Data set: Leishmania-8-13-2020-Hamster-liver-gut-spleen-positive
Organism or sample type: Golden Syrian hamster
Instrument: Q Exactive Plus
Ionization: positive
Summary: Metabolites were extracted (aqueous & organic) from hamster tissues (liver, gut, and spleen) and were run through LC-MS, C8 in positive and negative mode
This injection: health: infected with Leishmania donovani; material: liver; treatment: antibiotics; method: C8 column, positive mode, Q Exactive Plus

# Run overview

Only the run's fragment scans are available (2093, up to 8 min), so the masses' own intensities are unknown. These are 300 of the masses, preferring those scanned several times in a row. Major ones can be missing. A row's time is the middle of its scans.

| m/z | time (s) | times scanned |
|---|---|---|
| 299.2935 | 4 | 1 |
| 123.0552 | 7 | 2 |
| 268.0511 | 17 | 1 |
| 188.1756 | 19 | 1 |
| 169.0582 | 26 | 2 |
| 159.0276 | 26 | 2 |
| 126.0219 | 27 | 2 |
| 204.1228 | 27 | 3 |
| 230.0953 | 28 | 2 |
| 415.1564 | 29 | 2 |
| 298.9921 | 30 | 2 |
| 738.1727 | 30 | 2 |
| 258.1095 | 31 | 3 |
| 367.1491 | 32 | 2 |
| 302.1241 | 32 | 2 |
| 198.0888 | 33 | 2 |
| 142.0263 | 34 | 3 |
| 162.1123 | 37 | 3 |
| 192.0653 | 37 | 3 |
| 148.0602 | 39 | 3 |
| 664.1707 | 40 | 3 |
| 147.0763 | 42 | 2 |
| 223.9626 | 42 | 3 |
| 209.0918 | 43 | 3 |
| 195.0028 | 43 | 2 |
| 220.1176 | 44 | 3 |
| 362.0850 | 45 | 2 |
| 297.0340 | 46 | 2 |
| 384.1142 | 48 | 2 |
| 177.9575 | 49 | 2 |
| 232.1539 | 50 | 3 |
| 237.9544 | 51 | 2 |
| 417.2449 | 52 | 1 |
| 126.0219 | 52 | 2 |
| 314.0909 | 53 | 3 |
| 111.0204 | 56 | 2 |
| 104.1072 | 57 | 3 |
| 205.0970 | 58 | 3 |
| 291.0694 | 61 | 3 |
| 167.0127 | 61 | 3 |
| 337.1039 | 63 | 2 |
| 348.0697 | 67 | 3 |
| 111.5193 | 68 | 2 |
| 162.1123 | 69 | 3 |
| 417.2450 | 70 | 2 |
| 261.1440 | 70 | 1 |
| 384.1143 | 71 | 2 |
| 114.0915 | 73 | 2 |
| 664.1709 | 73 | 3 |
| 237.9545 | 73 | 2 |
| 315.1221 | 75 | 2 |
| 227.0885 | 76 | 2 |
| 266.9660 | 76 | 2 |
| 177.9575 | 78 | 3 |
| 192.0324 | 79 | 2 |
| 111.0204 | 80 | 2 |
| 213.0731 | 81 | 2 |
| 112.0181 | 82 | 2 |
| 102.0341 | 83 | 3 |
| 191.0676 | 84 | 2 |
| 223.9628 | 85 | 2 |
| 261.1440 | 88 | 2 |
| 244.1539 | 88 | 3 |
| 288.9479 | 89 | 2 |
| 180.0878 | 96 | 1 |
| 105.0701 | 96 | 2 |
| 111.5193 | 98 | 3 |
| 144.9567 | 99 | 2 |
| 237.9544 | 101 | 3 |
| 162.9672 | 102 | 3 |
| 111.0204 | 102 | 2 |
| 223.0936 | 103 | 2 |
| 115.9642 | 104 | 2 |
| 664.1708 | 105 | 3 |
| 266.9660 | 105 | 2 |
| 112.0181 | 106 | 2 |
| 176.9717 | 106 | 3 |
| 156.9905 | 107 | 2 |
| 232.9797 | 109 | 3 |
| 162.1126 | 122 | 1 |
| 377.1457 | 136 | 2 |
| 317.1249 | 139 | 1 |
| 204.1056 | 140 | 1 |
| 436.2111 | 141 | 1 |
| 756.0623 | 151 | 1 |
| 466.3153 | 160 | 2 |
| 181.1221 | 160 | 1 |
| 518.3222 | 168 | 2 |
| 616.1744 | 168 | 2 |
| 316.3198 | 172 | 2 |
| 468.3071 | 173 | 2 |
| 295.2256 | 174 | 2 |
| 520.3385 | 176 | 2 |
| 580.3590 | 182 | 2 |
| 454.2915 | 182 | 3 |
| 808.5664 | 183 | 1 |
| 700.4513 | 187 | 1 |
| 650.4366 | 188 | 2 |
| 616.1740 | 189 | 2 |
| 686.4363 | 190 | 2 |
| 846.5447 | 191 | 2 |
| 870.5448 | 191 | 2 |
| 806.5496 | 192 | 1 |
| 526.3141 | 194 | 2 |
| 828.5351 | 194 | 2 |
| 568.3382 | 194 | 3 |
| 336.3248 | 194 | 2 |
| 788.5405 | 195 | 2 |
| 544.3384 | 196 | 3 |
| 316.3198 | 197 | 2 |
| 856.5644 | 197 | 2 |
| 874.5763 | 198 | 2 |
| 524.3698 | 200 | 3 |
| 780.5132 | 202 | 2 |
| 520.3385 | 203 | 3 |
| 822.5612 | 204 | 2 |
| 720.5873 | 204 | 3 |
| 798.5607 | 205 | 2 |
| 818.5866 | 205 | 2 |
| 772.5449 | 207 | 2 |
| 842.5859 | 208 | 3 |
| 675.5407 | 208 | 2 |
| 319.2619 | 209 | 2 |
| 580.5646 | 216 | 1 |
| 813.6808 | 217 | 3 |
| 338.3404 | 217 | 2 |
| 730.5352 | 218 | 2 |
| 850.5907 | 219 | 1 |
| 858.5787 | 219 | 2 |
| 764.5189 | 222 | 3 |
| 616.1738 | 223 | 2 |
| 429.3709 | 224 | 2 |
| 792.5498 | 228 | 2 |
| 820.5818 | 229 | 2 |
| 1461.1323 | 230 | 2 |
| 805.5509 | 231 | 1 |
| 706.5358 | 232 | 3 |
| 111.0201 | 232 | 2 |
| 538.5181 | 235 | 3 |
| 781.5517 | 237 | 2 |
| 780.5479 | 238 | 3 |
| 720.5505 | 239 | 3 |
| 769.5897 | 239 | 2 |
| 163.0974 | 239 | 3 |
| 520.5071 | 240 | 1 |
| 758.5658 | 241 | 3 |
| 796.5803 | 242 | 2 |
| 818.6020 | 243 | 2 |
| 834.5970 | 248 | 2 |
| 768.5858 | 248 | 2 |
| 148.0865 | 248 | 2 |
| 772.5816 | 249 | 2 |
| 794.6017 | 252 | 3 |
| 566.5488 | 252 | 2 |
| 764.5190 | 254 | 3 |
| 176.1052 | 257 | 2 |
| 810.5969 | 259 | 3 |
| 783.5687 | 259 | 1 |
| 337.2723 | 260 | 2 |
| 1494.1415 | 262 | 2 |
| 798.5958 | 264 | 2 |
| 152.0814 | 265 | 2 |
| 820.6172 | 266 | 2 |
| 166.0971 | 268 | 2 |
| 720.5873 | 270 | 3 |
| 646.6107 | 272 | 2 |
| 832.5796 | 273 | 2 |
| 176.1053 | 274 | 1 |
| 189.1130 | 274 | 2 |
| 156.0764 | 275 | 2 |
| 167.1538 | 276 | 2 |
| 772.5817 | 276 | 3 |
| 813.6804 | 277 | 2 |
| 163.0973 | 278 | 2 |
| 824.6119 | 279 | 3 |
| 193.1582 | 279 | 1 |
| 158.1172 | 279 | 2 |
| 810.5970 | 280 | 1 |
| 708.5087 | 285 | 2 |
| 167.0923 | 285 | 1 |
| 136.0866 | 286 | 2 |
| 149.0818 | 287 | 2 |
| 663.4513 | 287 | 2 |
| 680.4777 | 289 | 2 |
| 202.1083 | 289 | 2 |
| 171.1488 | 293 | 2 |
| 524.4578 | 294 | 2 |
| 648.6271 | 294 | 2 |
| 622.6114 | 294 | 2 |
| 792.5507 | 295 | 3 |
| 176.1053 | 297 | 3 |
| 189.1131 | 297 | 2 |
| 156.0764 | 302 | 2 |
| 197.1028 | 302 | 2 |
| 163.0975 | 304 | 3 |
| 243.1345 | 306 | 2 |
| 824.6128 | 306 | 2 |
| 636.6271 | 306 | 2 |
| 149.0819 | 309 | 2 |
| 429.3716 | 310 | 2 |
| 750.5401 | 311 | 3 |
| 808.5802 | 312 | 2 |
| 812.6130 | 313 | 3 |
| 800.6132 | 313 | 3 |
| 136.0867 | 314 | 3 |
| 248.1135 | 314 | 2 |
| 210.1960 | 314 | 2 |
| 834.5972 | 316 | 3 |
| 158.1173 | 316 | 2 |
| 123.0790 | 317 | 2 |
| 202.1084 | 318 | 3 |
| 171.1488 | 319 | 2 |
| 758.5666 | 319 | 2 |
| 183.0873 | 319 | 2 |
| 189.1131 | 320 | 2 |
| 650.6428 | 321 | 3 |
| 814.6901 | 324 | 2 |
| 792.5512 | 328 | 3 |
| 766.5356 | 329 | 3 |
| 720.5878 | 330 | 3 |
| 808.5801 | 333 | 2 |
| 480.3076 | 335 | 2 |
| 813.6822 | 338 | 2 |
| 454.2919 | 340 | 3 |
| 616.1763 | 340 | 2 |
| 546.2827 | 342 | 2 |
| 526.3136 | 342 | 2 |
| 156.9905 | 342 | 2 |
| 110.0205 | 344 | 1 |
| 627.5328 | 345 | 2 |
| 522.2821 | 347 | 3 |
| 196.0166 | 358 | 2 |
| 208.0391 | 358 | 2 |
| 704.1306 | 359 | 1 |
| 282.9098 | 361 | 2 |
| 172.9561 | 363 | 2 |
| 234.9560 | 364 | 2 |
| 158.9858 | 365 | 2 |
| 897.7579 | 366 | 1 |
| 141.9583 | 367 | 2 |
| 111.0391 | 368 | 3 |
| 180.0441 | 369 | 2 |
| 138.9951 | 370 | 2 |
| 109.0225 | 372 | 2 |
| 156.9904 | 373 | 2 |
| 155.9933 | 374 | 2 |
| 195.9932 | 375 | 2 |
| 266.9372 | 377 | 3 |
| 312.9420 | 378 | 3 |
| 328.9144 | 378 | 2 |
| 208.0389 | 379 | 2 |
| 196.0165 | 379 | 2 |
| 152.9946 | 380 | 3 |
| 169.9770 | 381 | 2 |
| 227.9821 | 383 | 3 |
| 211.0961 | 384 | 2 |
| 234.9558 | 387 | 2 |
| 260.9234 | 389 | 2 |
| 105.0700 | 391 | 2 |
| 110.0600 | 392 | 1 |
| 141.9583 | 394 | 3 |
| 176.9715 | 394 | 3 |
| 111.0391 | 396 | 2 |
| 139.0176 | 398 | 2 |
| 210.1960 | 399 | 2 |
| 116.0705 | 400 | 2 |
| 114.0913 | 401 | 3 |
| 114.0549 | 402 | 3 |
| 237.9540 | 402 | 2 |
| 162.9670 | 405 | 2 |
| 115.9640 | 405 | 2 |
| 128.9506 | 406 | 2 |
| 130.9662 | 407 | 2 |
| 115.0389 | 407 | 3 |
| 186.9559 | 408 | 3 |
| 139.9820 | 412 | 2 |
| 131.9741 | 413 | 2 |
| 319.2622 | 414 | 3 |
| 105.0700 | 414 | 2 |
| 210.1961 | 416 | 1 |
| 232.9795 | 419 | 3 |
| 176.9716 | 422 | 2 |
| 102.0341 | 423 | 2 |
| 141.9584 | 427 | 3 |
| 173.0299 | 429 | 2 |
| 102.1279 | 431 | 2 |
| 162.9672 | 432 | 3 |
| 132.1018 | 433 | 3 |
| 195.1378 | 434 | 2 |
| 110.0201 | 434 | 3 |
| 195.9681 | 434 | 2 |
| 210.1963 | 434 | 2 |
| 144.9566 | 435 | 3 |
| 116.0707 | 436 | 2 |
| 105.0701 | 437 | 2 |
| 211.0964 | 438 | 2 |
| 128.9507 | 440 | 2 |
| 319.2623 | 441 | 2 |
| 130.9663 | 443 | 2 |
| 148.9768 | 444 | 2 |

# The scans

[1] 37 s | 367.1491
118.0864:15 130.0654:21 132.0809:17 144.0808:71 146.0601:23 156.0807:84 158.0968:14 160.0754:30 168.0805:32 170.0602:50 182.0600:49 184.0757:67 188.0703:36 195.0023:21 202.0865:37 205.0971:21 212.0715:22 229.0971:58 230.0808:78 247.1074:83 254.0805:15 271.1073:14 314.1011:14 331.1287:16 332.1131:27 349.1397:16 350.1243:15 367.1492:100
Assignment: [M+H]+ of C17H22N2O7. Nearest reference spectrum 1-beta-D-Glucopyranosyl-L-tryptophan, NC(Cc1cn(C2OC(CO)C(O)C(O)C2O)c2ccccc12)C(=O)O; the fit is partial, so an isomer is as likely. Belongs to Nucleoside and nucleotide analogues.

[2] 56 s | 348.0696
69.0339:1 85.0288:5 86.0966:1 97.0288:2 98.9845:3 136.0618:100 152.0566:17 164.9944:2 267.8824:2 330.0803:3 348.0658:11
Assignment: [M+H]+, C10H14N5O7P, Nc1ncnc2c1ncn2C1OC(CO)C(OP(=O)(O)O)C1O, 3'-AMP [level 2] Could also be adenosine 5'-monophosphate (Nc1ncnc2c1ncn2C1OC(COP(=O)(O)O)C(O)C1O). Belongs to Ribonucleoside 3'-phosphates.

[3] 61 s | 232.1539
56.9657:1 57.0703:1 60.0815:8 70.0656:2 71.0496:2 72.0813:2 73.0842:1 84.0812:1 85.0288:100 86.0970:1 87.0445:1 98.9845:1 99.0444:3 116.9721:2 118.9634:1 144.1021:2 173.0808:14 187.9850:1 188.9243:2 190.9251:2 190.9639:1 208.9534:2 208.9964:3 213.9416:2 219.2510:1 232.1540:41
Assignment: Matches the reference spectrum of CAR 4:0: C11H22NO4, ion [M]+. (acylcarnitine)

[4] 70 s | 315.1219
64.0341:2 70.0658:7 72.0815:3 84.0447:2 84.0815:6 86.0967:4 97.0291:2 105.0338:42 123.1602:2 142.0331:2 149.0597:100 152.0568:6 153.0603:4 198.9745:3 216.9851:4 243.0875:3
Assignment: Likely Diethylene glycol dibenzoate, O=C(OCCOCCOC(=O)c1ccccc1)c1ccccc1 (C18H18O5, [M+H]+). (p = 0.86). Likely class: Benzene and substituted derivatives.
Candidates for C18H18O5 [M+H]+, with the chance of each:
  Diethylene glycol dibenzoate, O=C(OCCOCCOC(=O)c1ccccc1)c1ccccc1 (86%)
  not listed (14%)

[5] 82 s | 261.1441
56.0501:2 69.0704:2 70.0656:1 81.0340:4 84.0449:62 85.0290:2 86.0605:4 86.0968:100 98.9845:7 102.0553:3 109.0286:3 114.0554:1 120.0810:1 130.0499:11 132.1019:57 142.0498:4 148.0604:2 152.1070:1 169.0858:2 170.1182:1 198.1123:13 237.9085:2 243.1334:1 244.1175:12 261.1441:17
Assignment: gamma-Glutamylleucine, C11H20N2O5, [M+H]+, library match (level 2). SMILES CC(C)CC(NC(=O)CCC(N)C(=O)O)C(=O)O Regioisomers cannot be ruled out by MS2. (Organic acids and derivatives > Carboxylic acids and derivatives)

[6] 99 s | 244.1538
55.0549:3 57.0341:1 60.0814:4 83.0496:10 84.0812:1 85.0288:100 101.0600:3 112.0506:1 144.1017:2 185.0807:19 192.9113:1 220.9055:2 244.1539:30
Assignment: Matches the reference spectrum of CAR 5:1: C12H22NO4, ion [M]+. Belongs to acylcarnitine.

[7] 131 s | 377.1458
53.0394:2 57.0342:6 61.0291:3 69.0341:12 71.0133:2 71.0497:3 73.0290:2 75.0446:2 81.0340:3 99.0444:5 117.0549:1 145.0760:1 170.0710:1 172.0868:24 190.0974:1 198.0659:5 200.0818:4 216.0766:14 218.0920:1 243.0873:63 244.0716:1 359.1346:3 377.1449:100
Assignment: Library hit: Riboflavin; C17H20N4O6; [M+H]+; Cc1cc2nc3c(=O)[nH]c(=O)nc-3n(CC(O)C(O)C(O)CO)c2cc1C. Class: Organoheterocyclic compounds > Pteridines and derivatives.

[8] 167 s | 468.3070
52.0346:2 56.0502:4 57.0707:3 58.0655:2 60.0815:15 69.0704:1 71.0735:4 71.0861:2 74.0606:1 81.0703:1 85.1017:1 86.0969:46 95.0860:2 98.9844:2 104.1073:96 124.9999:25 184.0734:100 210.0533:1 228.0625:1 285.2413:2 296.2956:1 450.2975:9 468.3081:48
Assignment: lysophosphatidylcholine; LPC 14:0; C22H46NO7P; [M+H]+.

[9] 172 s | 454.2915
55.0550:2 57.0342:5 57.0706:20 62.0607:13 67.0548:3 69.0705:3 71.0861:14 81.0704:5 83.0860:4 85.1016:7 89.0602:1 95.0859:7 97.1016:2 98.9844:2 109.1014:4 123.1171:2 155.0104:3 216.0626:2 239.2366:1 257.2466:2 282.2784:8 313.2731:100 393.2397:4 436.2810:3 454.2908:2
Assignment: Level 3: LPE 16:0 | C21H44NO7P | [M+H]+.

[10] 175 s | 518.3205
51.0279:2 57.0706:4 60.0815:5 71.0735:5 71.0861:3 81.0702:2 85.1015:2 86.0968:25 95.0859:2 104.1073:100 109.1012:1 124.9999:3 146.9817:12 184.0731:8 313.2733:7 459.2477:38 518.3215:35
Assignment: [M+Na]+ of LPC 16:0, C24H50NO7P; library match, given at the level the spectrum supports. Branching and the place of the chain on the backbone are not determined. Class: lysophosphatidylcholine.

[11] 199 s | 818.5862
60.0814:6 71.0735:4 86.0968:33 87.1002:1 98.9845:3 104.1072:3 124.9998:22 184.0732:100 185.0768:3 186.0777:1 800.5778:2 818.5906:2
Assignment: Tentatively the lipid PC 36:2;O2 (C44H84NO10P, [M+H]+). (p = 0.68)

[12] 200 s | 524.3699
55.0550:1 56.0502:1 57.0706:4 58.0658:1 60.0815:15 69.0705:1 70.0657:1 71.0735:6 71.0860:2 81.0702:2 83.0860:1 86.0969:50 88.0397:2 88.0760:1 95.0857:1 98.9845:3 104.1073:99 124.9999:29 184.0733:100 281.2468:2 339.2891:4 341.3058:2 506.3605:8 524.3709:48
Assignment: LPC 18:0, C26H54NO7P, [M+H]+; lysophosphatidylcholine by its class-specific fragments. The spectrum gives chain length, not branching or attachment site.

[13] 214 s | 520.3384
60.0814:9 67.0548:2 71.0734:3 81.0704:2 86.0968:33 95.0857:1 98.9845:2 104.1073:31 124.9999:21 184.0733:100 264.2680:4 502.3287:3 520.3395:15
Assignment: Fragments are those of a lysophosphatidylcholine. Mass fits LPC 18:2, C26H50NO7P, as [M+H]+. The chain is known only by its carbons and double bonds.

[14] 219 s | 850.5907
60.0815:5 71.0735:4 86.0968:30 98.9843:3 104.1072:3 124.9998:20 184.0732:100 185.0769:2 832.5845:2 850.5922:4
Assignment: Tentatively the lipid PC 40:6;O (C48H84NO9P, [M+H]+). (p = 0.68)

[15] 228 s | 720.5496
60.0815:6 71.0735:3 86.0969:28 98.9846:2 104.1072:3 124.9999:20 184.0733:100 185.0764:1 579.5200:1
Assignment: Lipid: PC 31:0 (C39H78NO8P, [M+H]+).

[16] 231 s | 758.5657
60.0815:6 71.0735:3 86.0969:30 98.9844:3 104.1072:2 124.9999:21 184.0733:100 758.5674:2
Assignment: Level 3: PC 34:2 | C42H80NO8P | [M+H]+.

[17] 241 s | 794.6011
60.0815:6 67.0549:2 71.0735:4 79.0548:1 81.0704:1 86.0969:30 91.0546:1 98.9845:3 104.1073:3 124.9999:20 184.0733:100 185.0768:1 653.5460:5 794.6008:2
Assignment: ether phosphatidylcholine; PC O-38:5; C46H84NO7P; [M+H]+.

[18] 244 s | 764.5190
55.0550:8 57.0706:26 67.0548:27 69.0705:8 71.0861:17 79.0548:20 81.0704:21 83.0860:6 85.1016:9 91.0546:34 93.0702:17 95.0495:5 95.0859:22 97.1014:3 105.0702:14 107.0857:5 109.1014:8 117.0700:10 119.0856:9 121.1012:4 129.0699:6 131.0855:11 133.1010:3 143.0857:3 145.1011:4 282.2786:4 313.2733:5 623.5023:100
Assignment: phosphatidylethanolamine; PE 38:6; C43H74NO8P; [M+H]+.

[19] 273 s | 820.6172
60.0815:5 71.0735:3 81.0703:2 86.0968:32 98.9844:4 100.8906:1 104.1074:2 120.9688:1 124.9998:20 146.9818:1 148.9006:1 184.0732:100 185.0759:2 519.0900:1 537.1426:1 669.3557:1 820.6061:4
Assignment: ether phosphatidylcholine; PC O-40:6; C48H86NO7P; [M+H]+.

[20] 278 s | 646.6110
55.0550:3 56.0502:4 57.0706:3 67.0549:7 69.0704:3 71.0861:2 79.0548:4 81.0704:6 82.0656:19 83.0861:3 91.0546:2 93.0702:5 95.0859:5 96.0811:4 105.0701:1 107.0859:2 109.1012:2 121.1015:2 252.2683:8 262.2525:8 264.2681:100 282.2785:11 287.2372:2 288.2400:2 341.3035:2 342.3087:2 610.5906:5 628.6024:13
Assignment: The fragments point to ceramide: Cer 18:1;O2/24:2, C42H79NO3, [M+H]+.

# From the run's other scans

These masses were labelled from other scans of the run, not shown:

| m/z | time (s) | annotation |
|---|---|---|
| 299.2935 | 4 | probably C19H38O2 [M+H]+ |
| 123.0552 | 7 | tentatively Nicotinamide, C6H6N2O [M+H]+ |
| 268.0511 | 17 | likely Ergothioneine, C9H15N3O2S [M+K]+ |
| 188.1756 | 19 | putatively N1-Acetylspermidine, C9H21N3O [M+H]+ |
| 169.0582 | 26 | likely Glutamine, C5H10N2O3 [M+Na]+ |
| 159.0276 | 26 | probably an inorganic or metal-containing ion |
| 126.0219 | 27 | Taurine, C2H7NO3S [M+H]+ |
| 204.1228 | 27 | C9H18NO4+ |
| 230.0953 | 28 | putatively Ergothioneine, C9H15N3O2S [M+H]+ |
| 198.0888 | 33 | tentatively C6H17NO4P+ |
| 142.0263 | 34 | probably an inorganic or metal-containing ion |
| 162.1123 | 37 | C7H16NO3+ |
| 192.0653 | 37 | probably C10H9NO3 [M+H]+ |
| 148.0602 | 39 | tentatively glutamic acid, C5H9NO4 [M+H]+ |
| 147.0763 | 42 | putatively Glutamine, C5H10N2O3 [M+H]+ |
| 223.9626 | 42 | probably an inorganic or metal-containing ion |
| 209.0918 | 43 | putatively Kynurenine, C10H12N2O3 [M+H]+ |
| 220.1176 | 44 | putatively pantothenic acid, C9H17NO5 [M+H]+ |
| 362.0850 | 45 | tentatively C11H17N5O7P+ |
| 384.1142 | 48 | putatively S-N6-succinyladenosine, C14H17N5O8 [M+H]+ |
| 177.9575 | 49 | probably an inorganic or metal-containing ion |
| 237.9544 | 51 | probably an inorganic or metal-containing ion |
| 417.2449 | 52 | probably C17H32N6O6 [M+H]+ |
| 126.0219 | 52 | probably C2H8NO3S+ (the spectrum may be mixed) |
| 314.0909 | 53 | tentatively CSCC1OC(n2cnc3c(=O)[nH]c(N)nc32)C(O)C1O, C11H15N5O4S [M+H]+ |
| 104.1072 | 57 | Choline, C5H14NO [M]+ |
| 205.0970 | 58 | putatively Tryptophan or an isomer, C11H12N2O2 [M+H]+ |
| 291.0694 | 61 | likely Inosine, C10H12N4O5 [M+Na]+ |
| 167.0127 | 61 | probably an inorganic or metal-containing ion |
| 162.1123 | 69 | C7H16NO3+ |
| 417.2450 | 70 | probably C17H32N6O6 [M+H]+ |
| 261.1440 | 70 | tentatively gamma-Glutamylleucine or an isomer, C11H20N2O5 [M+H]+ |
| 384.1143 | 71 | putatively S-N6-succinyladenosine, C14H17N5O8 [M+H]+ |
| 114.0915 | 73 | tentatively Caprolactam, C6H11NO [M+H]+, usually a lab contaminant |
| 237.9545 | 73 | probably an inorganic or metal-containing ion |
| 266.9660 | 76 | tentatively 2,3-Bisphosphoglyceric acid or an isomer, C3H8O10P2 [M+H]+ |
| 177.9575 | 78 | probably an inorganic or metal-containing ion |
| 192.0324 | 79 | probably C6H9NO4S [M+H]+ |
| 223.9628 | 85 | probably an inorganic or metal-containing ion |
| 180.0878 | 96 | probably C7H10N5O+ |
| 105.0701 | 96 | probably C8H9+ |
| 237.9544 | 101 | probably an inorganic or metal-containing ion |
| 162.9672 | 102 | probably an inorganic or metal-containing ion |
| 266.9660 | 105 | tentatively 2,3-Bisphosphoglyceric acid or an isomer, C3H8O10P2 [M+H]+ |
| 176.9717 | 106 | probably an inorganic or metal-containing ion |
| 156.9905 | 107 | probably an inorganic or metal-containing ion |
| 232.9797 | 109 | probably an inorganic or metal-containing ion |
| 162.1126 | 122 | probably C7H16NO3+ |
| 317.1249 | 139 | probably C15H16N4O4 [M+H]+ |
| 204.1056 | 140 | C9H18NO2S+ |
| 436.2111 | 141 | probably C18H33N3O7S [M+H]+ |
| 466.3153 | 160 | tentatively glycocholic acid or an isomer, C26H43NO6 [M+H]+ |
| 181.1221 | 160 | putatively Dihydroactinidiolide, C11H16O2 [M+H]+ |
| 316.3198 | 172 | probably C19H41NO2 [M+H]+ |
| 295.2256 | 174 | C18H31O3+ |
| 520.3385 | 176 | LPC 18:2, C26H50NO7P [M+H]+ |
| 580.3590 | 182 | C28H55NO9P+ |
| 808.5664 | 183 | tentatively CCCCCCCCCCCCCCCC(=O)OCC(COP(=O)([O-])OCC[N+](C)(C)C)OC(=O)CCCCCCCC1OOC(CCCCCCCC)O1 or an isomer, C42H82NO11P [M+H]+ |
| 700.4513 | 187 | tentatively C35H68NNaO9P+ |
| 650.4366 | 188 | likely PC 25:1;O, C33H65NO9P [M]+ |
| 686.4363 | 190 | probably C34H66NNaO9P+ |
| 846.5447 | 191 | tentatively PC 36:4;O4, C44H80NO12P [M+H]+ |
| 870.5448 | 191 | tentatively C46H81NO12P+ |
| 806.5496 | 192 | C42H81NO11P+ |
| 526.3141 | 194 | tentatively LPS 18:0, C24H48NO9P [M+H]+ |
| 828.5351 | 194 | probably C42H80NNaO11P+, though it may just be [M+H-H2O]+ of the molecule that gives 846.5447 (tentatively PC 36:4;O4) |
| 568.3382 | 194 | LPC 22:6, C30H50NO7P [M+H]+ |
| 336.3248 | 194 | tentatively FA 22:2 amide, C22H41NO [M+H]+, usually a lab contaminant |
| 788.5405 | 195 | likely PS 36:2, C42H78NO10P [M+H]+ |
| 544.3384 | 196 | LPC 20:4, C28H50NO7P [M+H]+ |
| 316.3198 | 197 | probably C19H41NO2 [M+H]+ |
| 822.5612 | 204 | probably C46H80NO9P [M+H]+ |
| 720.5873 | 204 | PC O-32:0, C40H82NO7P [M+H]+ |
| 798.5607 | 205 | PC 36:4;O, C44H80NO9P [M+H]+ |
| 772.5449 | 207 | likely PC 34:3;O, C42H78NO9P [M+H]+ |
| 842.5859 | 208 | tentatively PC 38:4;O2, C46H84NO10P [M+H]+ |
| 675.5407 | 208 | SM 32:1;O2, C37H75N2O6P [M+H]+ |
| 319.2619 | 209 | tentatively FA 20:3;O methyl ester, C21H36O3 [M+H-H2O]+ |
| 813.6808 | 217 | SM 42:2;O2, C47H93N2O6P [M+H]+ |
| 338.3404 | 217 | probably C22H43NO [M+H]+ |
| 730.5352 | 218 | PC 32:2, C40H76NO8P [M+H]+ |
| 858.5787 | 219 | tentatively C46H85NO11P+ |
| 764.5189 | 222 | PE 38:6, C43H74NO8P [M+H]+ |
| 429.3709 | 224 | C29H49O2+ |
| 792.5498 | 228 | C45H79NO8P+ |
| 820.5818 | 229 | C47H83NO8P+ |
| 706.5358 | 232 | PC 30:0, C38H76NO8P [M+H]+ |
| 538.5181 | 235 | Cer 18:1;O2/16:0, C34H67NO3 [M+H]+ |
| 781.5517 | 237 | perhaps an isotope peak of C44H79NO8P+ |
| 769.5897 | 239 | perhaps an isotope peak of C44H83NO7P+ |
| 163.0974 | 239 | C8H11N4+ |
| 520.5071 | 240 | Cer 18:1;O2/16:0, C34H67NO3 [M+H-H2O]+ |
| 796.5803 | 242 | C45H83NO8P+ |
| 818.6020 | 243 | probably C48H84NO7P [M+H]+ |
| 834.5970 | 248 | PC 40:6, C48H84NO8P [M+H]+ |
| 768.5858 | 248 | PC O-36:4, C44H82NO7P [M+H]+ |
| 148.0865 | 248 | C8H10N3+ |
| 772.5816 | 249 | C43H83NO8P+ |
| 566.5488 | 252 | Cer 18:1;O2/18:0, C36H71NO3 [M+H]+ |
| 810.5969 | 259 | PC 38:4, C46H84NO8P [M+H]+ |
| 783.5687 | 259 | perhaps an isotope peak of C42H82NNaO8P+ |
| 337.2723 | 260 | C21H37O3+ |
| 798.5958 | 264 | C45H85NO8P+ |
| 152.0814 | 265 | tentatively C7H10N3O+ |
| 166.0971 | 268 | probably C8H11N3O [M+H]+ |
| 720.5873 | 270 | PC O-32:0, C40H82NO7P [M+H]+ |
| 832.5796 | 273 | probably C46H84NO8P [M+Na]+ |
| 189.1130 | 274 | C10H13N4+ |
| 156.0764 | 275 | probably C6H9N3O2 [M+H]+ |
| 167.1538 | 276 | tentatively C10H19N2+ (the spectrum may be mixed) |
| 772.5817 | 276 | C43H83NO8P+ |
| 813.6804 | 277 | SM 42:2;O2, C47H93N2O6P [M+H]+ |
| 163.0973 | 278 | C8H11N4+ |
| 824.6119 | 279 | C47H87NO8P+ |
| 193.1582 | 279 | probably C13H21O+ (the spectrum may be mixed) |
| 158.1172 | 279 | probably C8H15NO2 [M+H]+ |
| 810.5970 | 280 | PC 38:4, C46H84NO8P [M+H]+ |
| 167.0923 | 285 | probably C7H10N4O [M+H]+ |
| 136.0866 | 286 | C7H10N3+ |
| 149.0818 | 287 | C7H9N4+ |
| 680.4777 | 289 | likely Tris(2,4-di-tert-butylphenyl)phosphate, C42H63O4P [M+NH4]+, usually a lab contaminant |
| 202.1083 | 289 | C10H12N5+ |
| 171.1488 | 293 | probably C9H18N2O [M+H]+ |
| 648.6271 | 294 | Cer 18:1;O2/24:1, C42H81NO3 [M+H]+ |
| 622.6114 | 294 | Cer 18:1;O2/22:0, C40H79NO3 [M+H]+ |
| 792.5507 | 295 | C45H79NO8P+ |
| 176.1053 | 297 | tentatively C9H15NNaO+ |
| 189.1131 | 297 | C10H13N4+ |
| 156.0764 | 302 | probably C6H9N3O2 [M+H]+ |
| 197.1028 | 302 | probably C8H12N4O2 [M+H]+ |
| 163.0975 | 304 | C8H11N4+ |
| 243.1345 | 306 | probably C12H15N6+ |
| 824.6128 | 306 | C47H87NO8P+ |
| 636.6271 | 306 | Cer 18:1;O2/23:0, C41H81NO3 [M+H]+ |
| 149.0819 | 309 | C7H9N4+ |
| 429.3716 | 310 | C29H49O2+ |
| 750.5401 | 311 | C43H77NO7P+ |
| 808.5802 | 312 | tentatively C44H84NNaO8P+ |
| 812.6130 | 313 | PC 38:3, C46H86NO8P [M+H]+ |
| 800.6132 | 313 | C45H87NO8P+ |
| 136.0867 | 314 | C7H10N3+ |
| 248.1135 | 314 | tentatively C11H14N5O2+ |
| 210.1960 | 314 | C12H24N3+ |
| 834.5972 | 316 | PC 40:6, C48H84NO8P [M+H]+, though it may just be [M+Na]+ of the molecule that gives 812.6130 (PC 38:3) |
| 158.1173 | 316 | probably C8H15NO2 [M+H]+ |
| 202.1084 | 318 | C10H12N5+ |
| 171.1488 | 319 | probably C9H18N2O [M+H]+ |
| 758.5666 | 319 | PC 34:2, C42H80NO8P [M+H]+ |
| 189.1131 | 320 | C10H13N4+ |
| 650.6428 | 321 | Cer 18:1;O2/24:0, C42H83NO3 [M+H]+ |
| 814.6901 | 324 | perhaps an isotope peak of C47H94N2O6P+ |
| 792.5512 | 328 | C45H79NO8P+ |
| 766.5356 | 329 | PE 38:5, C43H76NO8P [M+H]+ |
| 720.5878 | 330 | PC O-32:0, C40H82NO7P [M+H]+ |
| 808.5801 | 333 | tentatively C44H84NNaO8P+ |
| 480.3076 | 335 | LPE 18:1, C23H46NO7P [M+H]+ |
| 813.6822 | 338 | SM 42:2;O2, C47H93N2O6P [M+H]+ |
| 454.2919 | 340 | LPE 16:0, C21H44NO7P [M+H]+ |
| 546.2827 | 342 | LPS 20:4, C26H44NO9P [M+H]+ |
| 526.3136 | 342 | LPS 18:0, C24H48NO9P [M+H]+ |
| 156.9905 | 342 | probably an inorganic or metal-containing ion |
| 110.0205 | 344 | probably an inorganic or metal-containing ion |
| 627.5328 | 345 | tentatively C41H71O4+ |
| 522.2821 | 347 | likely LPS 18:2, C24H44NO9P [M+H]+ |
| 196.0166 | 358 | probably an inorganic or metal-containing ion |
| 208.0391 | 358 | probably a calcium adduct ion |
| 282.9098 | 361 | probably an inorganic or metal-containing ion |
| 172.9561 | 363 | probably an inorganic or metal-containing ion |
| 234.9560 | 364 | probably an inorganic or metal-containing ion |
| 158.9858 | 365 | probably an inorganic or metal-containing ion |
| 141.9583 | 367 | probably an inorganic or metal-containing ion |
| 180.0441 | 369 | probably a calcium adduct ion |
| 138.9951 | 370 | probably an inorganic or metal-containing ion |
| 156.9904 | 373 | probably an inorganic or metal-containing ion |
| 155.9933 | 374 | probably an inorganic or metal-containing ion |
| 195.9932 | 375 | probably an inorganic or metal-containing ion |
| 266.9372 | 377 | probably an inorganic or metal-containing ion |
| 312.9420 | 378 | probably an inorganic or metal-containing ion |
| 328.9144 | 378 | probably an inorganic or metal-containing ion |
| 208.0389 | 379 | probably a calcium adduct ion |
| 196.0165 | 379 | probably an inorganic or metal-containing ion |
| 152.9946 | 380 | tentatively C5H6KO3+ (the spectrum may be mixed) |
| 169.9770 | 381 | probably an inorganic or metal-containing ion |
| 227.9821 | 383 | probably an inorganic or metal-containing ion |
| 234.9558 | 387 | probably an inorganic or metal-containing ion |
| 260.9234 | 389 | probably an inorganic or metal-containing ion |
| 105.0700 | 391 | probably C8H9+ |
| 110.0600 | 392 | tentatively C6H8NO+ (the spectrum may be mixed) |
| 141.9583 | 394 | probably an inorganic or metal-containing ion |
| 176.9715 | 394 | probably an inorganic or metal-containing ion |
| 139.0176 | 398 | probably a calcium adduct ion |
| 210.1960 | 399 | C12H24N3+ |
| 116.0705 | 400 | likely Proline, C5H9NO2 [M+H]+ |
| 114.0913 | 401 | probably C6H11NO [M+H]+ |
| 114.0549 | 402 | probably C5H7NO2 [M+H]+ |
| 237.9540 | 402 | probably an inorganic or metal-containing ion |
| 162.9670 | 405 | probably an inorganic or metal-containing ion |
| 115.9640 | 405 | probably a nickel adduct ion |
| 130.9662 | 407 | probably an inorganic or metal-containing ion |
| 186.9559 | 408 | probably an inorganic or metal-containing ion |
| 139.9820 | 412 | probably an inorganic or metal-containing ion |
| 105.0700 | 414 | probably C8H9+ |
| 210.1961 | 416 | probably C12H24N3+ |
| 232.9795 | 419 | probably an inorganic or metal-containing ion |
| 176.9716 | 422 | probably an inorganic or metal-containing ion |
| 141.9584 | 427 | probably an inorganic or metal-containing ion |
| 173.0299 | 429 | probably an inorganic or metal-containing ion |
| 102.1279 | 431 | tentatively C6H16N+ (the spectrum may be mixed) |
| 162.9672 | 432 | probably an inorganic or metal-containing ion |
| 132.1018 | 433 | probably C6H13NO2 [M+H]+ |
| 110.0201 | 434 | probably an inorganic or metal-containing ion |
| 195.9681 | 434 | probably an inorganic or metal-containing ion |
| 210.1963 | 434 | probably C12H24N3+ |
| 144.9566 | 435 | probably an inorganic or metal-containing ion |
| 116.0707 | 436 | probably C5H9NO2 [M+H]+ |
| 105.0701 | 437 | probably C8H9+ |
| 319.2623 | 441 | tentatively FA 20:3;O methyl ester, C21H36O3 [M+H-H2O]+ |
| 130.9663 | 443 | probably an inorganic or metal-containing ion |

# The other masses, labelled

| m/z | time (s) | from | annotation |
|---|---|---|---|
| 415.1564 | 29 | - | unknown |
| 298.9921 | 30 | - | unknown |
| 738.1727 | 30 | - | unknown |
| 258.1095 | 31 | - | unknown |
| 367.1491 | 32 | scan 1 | tentatively 1-beta-D-Glucopyranosyl-L-tryptophan or an isomer, C17H22N2O7 [M+H]+ |
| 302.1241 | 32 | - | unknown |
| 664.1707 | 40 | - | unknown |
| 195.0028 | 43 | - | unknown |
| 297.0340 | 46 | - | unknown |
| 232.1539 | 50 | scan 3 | putatively CAR 4:0, C11H22NO4 [M]+ |
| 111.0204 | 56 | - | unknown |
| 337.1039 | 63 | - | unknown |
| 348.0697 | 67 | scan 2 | putatively 3'-AMP or an isomer, C10H14N5O7P [M+H]+ |
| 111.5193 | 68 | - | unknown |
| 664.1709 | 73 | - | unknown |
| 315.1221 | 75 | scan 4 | likely Diethylene glycol dibenzoate, C18H18O5 [M+H]+, usually a lab contaminant |
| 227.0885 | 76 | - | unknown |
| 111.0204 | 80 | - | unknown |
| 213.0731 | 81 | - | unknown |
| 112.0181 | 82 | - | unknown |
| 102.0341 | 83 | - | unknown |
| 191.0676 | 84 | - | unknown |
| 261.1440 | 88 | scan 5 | putatively gamma-Glutamylleucine or an isomer, C11H20N2O5 [M+H]+ |
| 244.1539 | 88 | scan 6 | putatively CAR 5:1, C12H22NO4 [M]+ |
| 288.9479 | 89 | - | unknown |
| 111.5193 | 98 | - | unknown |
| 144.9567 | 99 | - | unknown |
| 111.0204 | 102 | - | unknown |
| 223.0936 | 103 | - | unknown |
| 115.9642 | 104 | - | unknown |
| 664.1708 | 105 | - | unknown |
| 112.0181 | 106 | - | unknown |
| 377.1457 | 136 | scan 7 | putatively Riboflavin, C17H20N4O6 [M+H]+ |
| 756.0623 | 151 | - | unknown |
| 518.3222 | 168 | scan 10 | putatively LPC 16:0, C24H50NO7P [M+Na]+ |
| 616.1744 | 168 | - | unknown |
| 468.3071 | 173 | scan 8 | LPC 14:0, C22H46NO7P [M+H]+ |
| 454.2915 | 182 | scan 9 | LPE 16:0, C21H44NO7P [M+H]+ |
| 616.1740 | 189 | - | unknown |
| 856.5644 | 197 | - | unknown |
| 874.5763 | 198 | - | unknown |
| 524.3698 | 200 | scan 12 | LPC 18:0, C26H54NO7P [M+H]+ |
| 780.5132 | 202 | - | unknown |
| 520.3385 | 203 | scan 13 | LPC 18:2, C26H50NO7P [M+H]+ |
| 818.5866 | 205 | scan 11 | tentatively PC 36:2;O2, C44H84NO10P [M+H]+ |
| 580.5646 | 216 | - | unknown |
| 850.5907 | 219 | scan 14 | tentatively PC 40:6;O, C48H84NO9P [M+H]+ |
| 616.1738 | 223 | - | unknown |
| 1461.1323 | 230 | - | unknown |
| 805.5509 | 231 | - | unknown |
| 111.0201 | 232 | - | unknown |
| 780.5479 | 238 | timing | probably [M+Na]+ of the molecule that gives 758.5658 (PC 34:2) |
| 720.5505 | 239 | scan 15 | PC 31:0, C39H78NO8P [M+H]+ |
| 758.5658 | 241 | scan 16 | PC 34:2, C42H80NO8P [M+H]+ |
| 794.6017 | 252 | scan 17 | PC O-38:5, C46H84NO7P [M+H]+ |
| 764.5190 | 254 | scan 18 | PE 38:6, C43H74NO8P [M+H]+ |
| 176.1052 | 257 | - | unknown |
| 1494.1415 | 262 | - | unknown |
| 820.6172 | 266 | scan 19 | PC O-40:6, C48H86NO7P [M+H]+ |
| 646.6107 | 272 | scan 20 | Cer 18:1;O2/24:2, C42H79NO3 [M+H]+ |
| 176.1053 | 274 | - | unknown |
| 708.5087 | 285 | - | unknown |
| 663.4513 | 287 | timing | probably [M+H]+ of the molecule that gives 680.4777 (likely Tris(2,4-di-tert-butylphenyl)phosphate), usually a lab contaminant |
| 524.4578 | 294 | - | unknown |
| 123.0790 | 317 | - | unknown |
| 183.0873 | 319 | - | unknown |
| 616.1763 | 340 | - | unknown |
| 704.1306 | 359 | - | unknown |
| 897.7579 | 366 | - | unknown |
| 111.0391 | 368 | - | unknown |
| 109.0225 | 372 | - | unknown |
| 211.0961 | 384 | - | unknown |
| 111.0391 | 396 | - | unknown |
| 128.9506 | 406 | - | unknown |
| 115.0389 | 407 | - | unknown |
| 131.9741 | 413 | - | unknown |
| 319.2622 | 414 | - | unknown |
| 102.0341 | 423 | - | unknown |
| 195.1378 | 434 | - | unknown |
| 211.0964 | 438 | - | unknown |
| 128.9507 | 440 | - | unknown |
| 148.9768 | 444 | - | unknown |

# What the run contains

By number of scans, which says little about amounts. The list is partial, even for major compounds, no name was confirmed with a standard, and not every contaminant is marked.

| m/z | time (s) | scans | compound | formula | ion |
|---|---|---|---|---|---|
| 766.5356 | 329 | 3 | PE 38:5 | C43H76NO8P | [M+H]+ |
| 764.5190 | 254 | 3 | PE 38:6 | C43H74NO8P | [M+H]+ |
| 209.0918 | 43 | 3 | putatively Kynurenine | C10H12N2O3 | [M+H]+ |
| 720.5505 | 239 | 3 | PC 31:0 | C39H78NO8P | [M+H]+ |
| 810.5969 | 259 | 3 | PC 38:4 | C46H84NO8P | [M+H]+ |
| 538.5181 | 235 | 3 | Cer 18:1;O2/16:0 | C34H67NO3 | [M+H]+ |
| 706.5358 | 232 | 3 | PC 30:0 | C38H76NO8P | [M+H]+ |
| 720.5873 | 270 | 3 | PC O-32:0 | C40H82NO7P | [M+H]+ |
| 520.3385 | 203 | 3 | LPC 18:2 | C26H50NO7P | [M+H]+ |
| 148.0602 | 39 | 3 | tentatively glutamic acid | C5H9NO4 | [M+H]+ |
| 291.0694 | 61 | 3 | likely Inosine | C10H12N4O5 | [M+Na]+ |
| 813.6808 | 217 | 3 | SM 42:2;O2 | C47H93N2O6P | [M+H]+ |
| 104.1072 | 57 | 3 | Choline | C5H14NO | [M]+ |
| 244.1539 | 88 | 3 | putatively CAR 5:1 | C12H22NO4 | [M]+ |
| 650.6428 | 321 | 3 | Cer 18:1;O2/24:0 | C42H83NO3 | [M+H]+ |
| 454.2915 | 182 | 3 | LPE 16:0 | C21H44NO7P | [M+H]+ |
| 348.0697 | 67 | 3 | putatively 3'-AMP or an isomer | C10H14N5O7P | [M+H]+ |
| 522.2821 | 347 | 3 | likely LPS 18:2 | C24H44NO9P | [M+H]+ |
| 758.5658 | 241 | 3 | PC 34:2 | C42H80NO8P | [M+H]+ |
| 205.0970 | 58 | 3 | putatively Tryptophan or an isomer | C11H12N2O2 | [M+H]+ |
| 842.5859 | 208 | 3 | tentatively PC 38:4;O2 | C46H84NO10P | [M+H]+ |
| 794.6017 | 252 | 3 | PC O-38:5 | C46H84NO7P | [M+H]+ |
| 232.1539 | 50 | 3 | putatively CAR 4:0 | C11H22NO4 | [M]+ |
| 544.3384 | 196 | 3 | LPC 20:4 | C28H50NO7P | [M+H]+ |
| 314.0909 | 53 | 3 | tentatively CSCC1OC(n2cnc3c(=O)[nH]c(N)nc32)C(O)C1O | C11H15N5O4S | [M+H]+ |
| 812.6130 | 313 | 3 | PC 38:3 | C46H86NO8P | [M+H]+ |
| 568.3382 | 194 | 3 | LPC 22:6 | C30H50NO7P | [M+H]+ |
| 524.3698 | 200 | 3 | LPC 18:0 | C26H54NO7P | [M+H]+ |
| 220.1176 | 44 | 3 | putatively pantothenic acid | C9H17NO5 | [M+H]+ |
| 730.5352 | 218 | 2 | PC 32:2 | C40H76NO8P | [M+H]+ |
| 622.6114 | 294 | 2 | Cer 18:1;O2/22:0 | C40H79NO3 | [M+H]+ |
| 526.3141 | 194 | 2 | tentatively LPS 18:0 | C24H48NO9P | [M+H]+ |
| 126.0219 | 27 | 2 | Taurine | C2H7NO3S | [M+H]+ |
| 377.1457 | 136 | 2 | putatively Riboflavin | C17H20N4O6 | [M+H]+ |
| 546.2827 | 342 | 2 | LPS 20:4 | C26H44NO9P | [M+H]+ |
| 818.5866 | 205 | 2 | tentatively PC 36:2;O2 | C44H84NO10P | [M+H]+ |
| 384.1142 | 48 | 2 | putatively S-N6-succinyladenosine | C14H17N5O8 | [M+H]+ |
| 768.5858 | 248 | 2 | PC O-36:4 | C44H82NO7P | [M+H]+ |
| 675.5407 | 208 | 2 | SM 32:1;O2 | C37H75N2O6P | [M+H]+ |
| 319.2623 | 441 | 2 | tentatively FA 20:3;O methyl ester | C21H36O3 | [M+H-H2O]+ |
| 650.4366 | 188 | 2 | likely PC 25:1;O | C33H65NO9P | [M]+ |
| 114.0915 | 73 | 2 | tentatively Caprolactam, usually a lab contaminant | C6H11NO | [M+H]+ |
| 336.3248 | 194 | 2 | tentatively FA 22:2 amide, usually a lab contaminant | C22H41NO | [M+H]+ |
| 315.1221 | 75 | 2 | likely Diethylene glycol dibenzoate, usually a lab contaminant | C18H18O5 | [M+H]+ |
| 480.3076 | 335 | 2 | LPE 18:1 | C23H46NO7P | [M+H]+ |
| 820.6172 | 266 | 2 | PC O-40:6 | C48H86NO7P | [M+H]+ |
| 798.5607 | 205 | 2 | PC 36:4;O | C44H80NO9P | [M+H]+ |
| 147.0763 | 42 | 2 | putatively Glutamine | C5H10N2O3 | [M+H]+ |
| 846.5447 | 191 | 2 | tentatively PC 36:4;O4 | C44H80NO12P | [M+H]+ |
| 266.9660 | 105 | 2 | tentatively 2,3-Bisphosphoglyceric acid or an isomer | C3H8O10P2 | [M+H]+ |
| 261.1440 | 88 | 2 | putatively gamma-Glutamylleucine or an isomer | C11H20N2O5 | [M+H]+ |
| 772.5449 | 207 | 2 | likely PC 34:3;O | C42H78NO9P | [M+H]+ |
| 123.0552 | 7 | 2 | tentatively Nicotinamide | C6H6N2O | [M+H]+ |
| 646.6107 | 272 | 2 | Cer 18:1;O2/24:2 | C42H79NO3 | [M+H]+ |
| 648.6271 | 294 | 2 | Cer 18:1;O2/24:1 | C42H81NO3 | [M+H]+ |
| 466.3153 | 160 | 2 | tentatively glycocholic acid or an isomer | C26H43NO6 | [M+H]+ |
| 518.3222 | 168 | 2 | putatively LPC 16:0 | C24H50NO7P | [M+Na]+ |
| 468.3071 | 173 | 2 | LPC 14:0 | C22H46NO7P | [M+H]+ |
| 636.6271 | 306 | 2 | Cer 18:1;O2/23:0 | C41H81NO3 | [M+H]+ |
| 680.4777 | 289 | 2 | likely Tris(2,4-di-tert-butylphenyl)phosphate, usually a lab contaminant | C42H63O4P | [M+NH4]+ |
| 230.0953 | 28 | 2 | putatively Ergothioneine | C9H15N3O2S | [M+H]+ |
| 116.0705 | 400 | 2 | likely Proline | C5H9NO2 | [M+H]+ |
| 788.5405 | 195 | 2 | likely PS 36:2 | C42H78NO10P | [M+H]+ |
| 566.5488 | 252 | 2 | Cer 18:1;O2/18:0 | C36H71NO3 | [M+H]+ |
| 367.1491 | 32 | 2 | tentatively 1-beta-D-Glucopyranosyl-L-tryptophan or an isomer | C17H22N2O7 | [M+H]+ |
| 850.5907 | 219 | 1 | tentatively PC 40:6;O | C48H84NO9P | [M+H]+ |
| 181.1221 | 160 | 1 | putatively Dihydroactinidiolide | C11H16O2 | [M+H]+ |
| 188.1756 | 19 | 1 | putatively N1-Acetylspermidine | C9H21N3O | [M+H]+ |
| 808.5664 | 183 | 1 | tentatively CCCCCCCCCCCCCCCC(=O)OCC(COP(=O)([O-])OCC[N+](C)(C)C)OC(=O)CCCCCCCC1OOC(CCCCCCCC)O1 or an isomer | C42H82NO11P | [M+H]+ |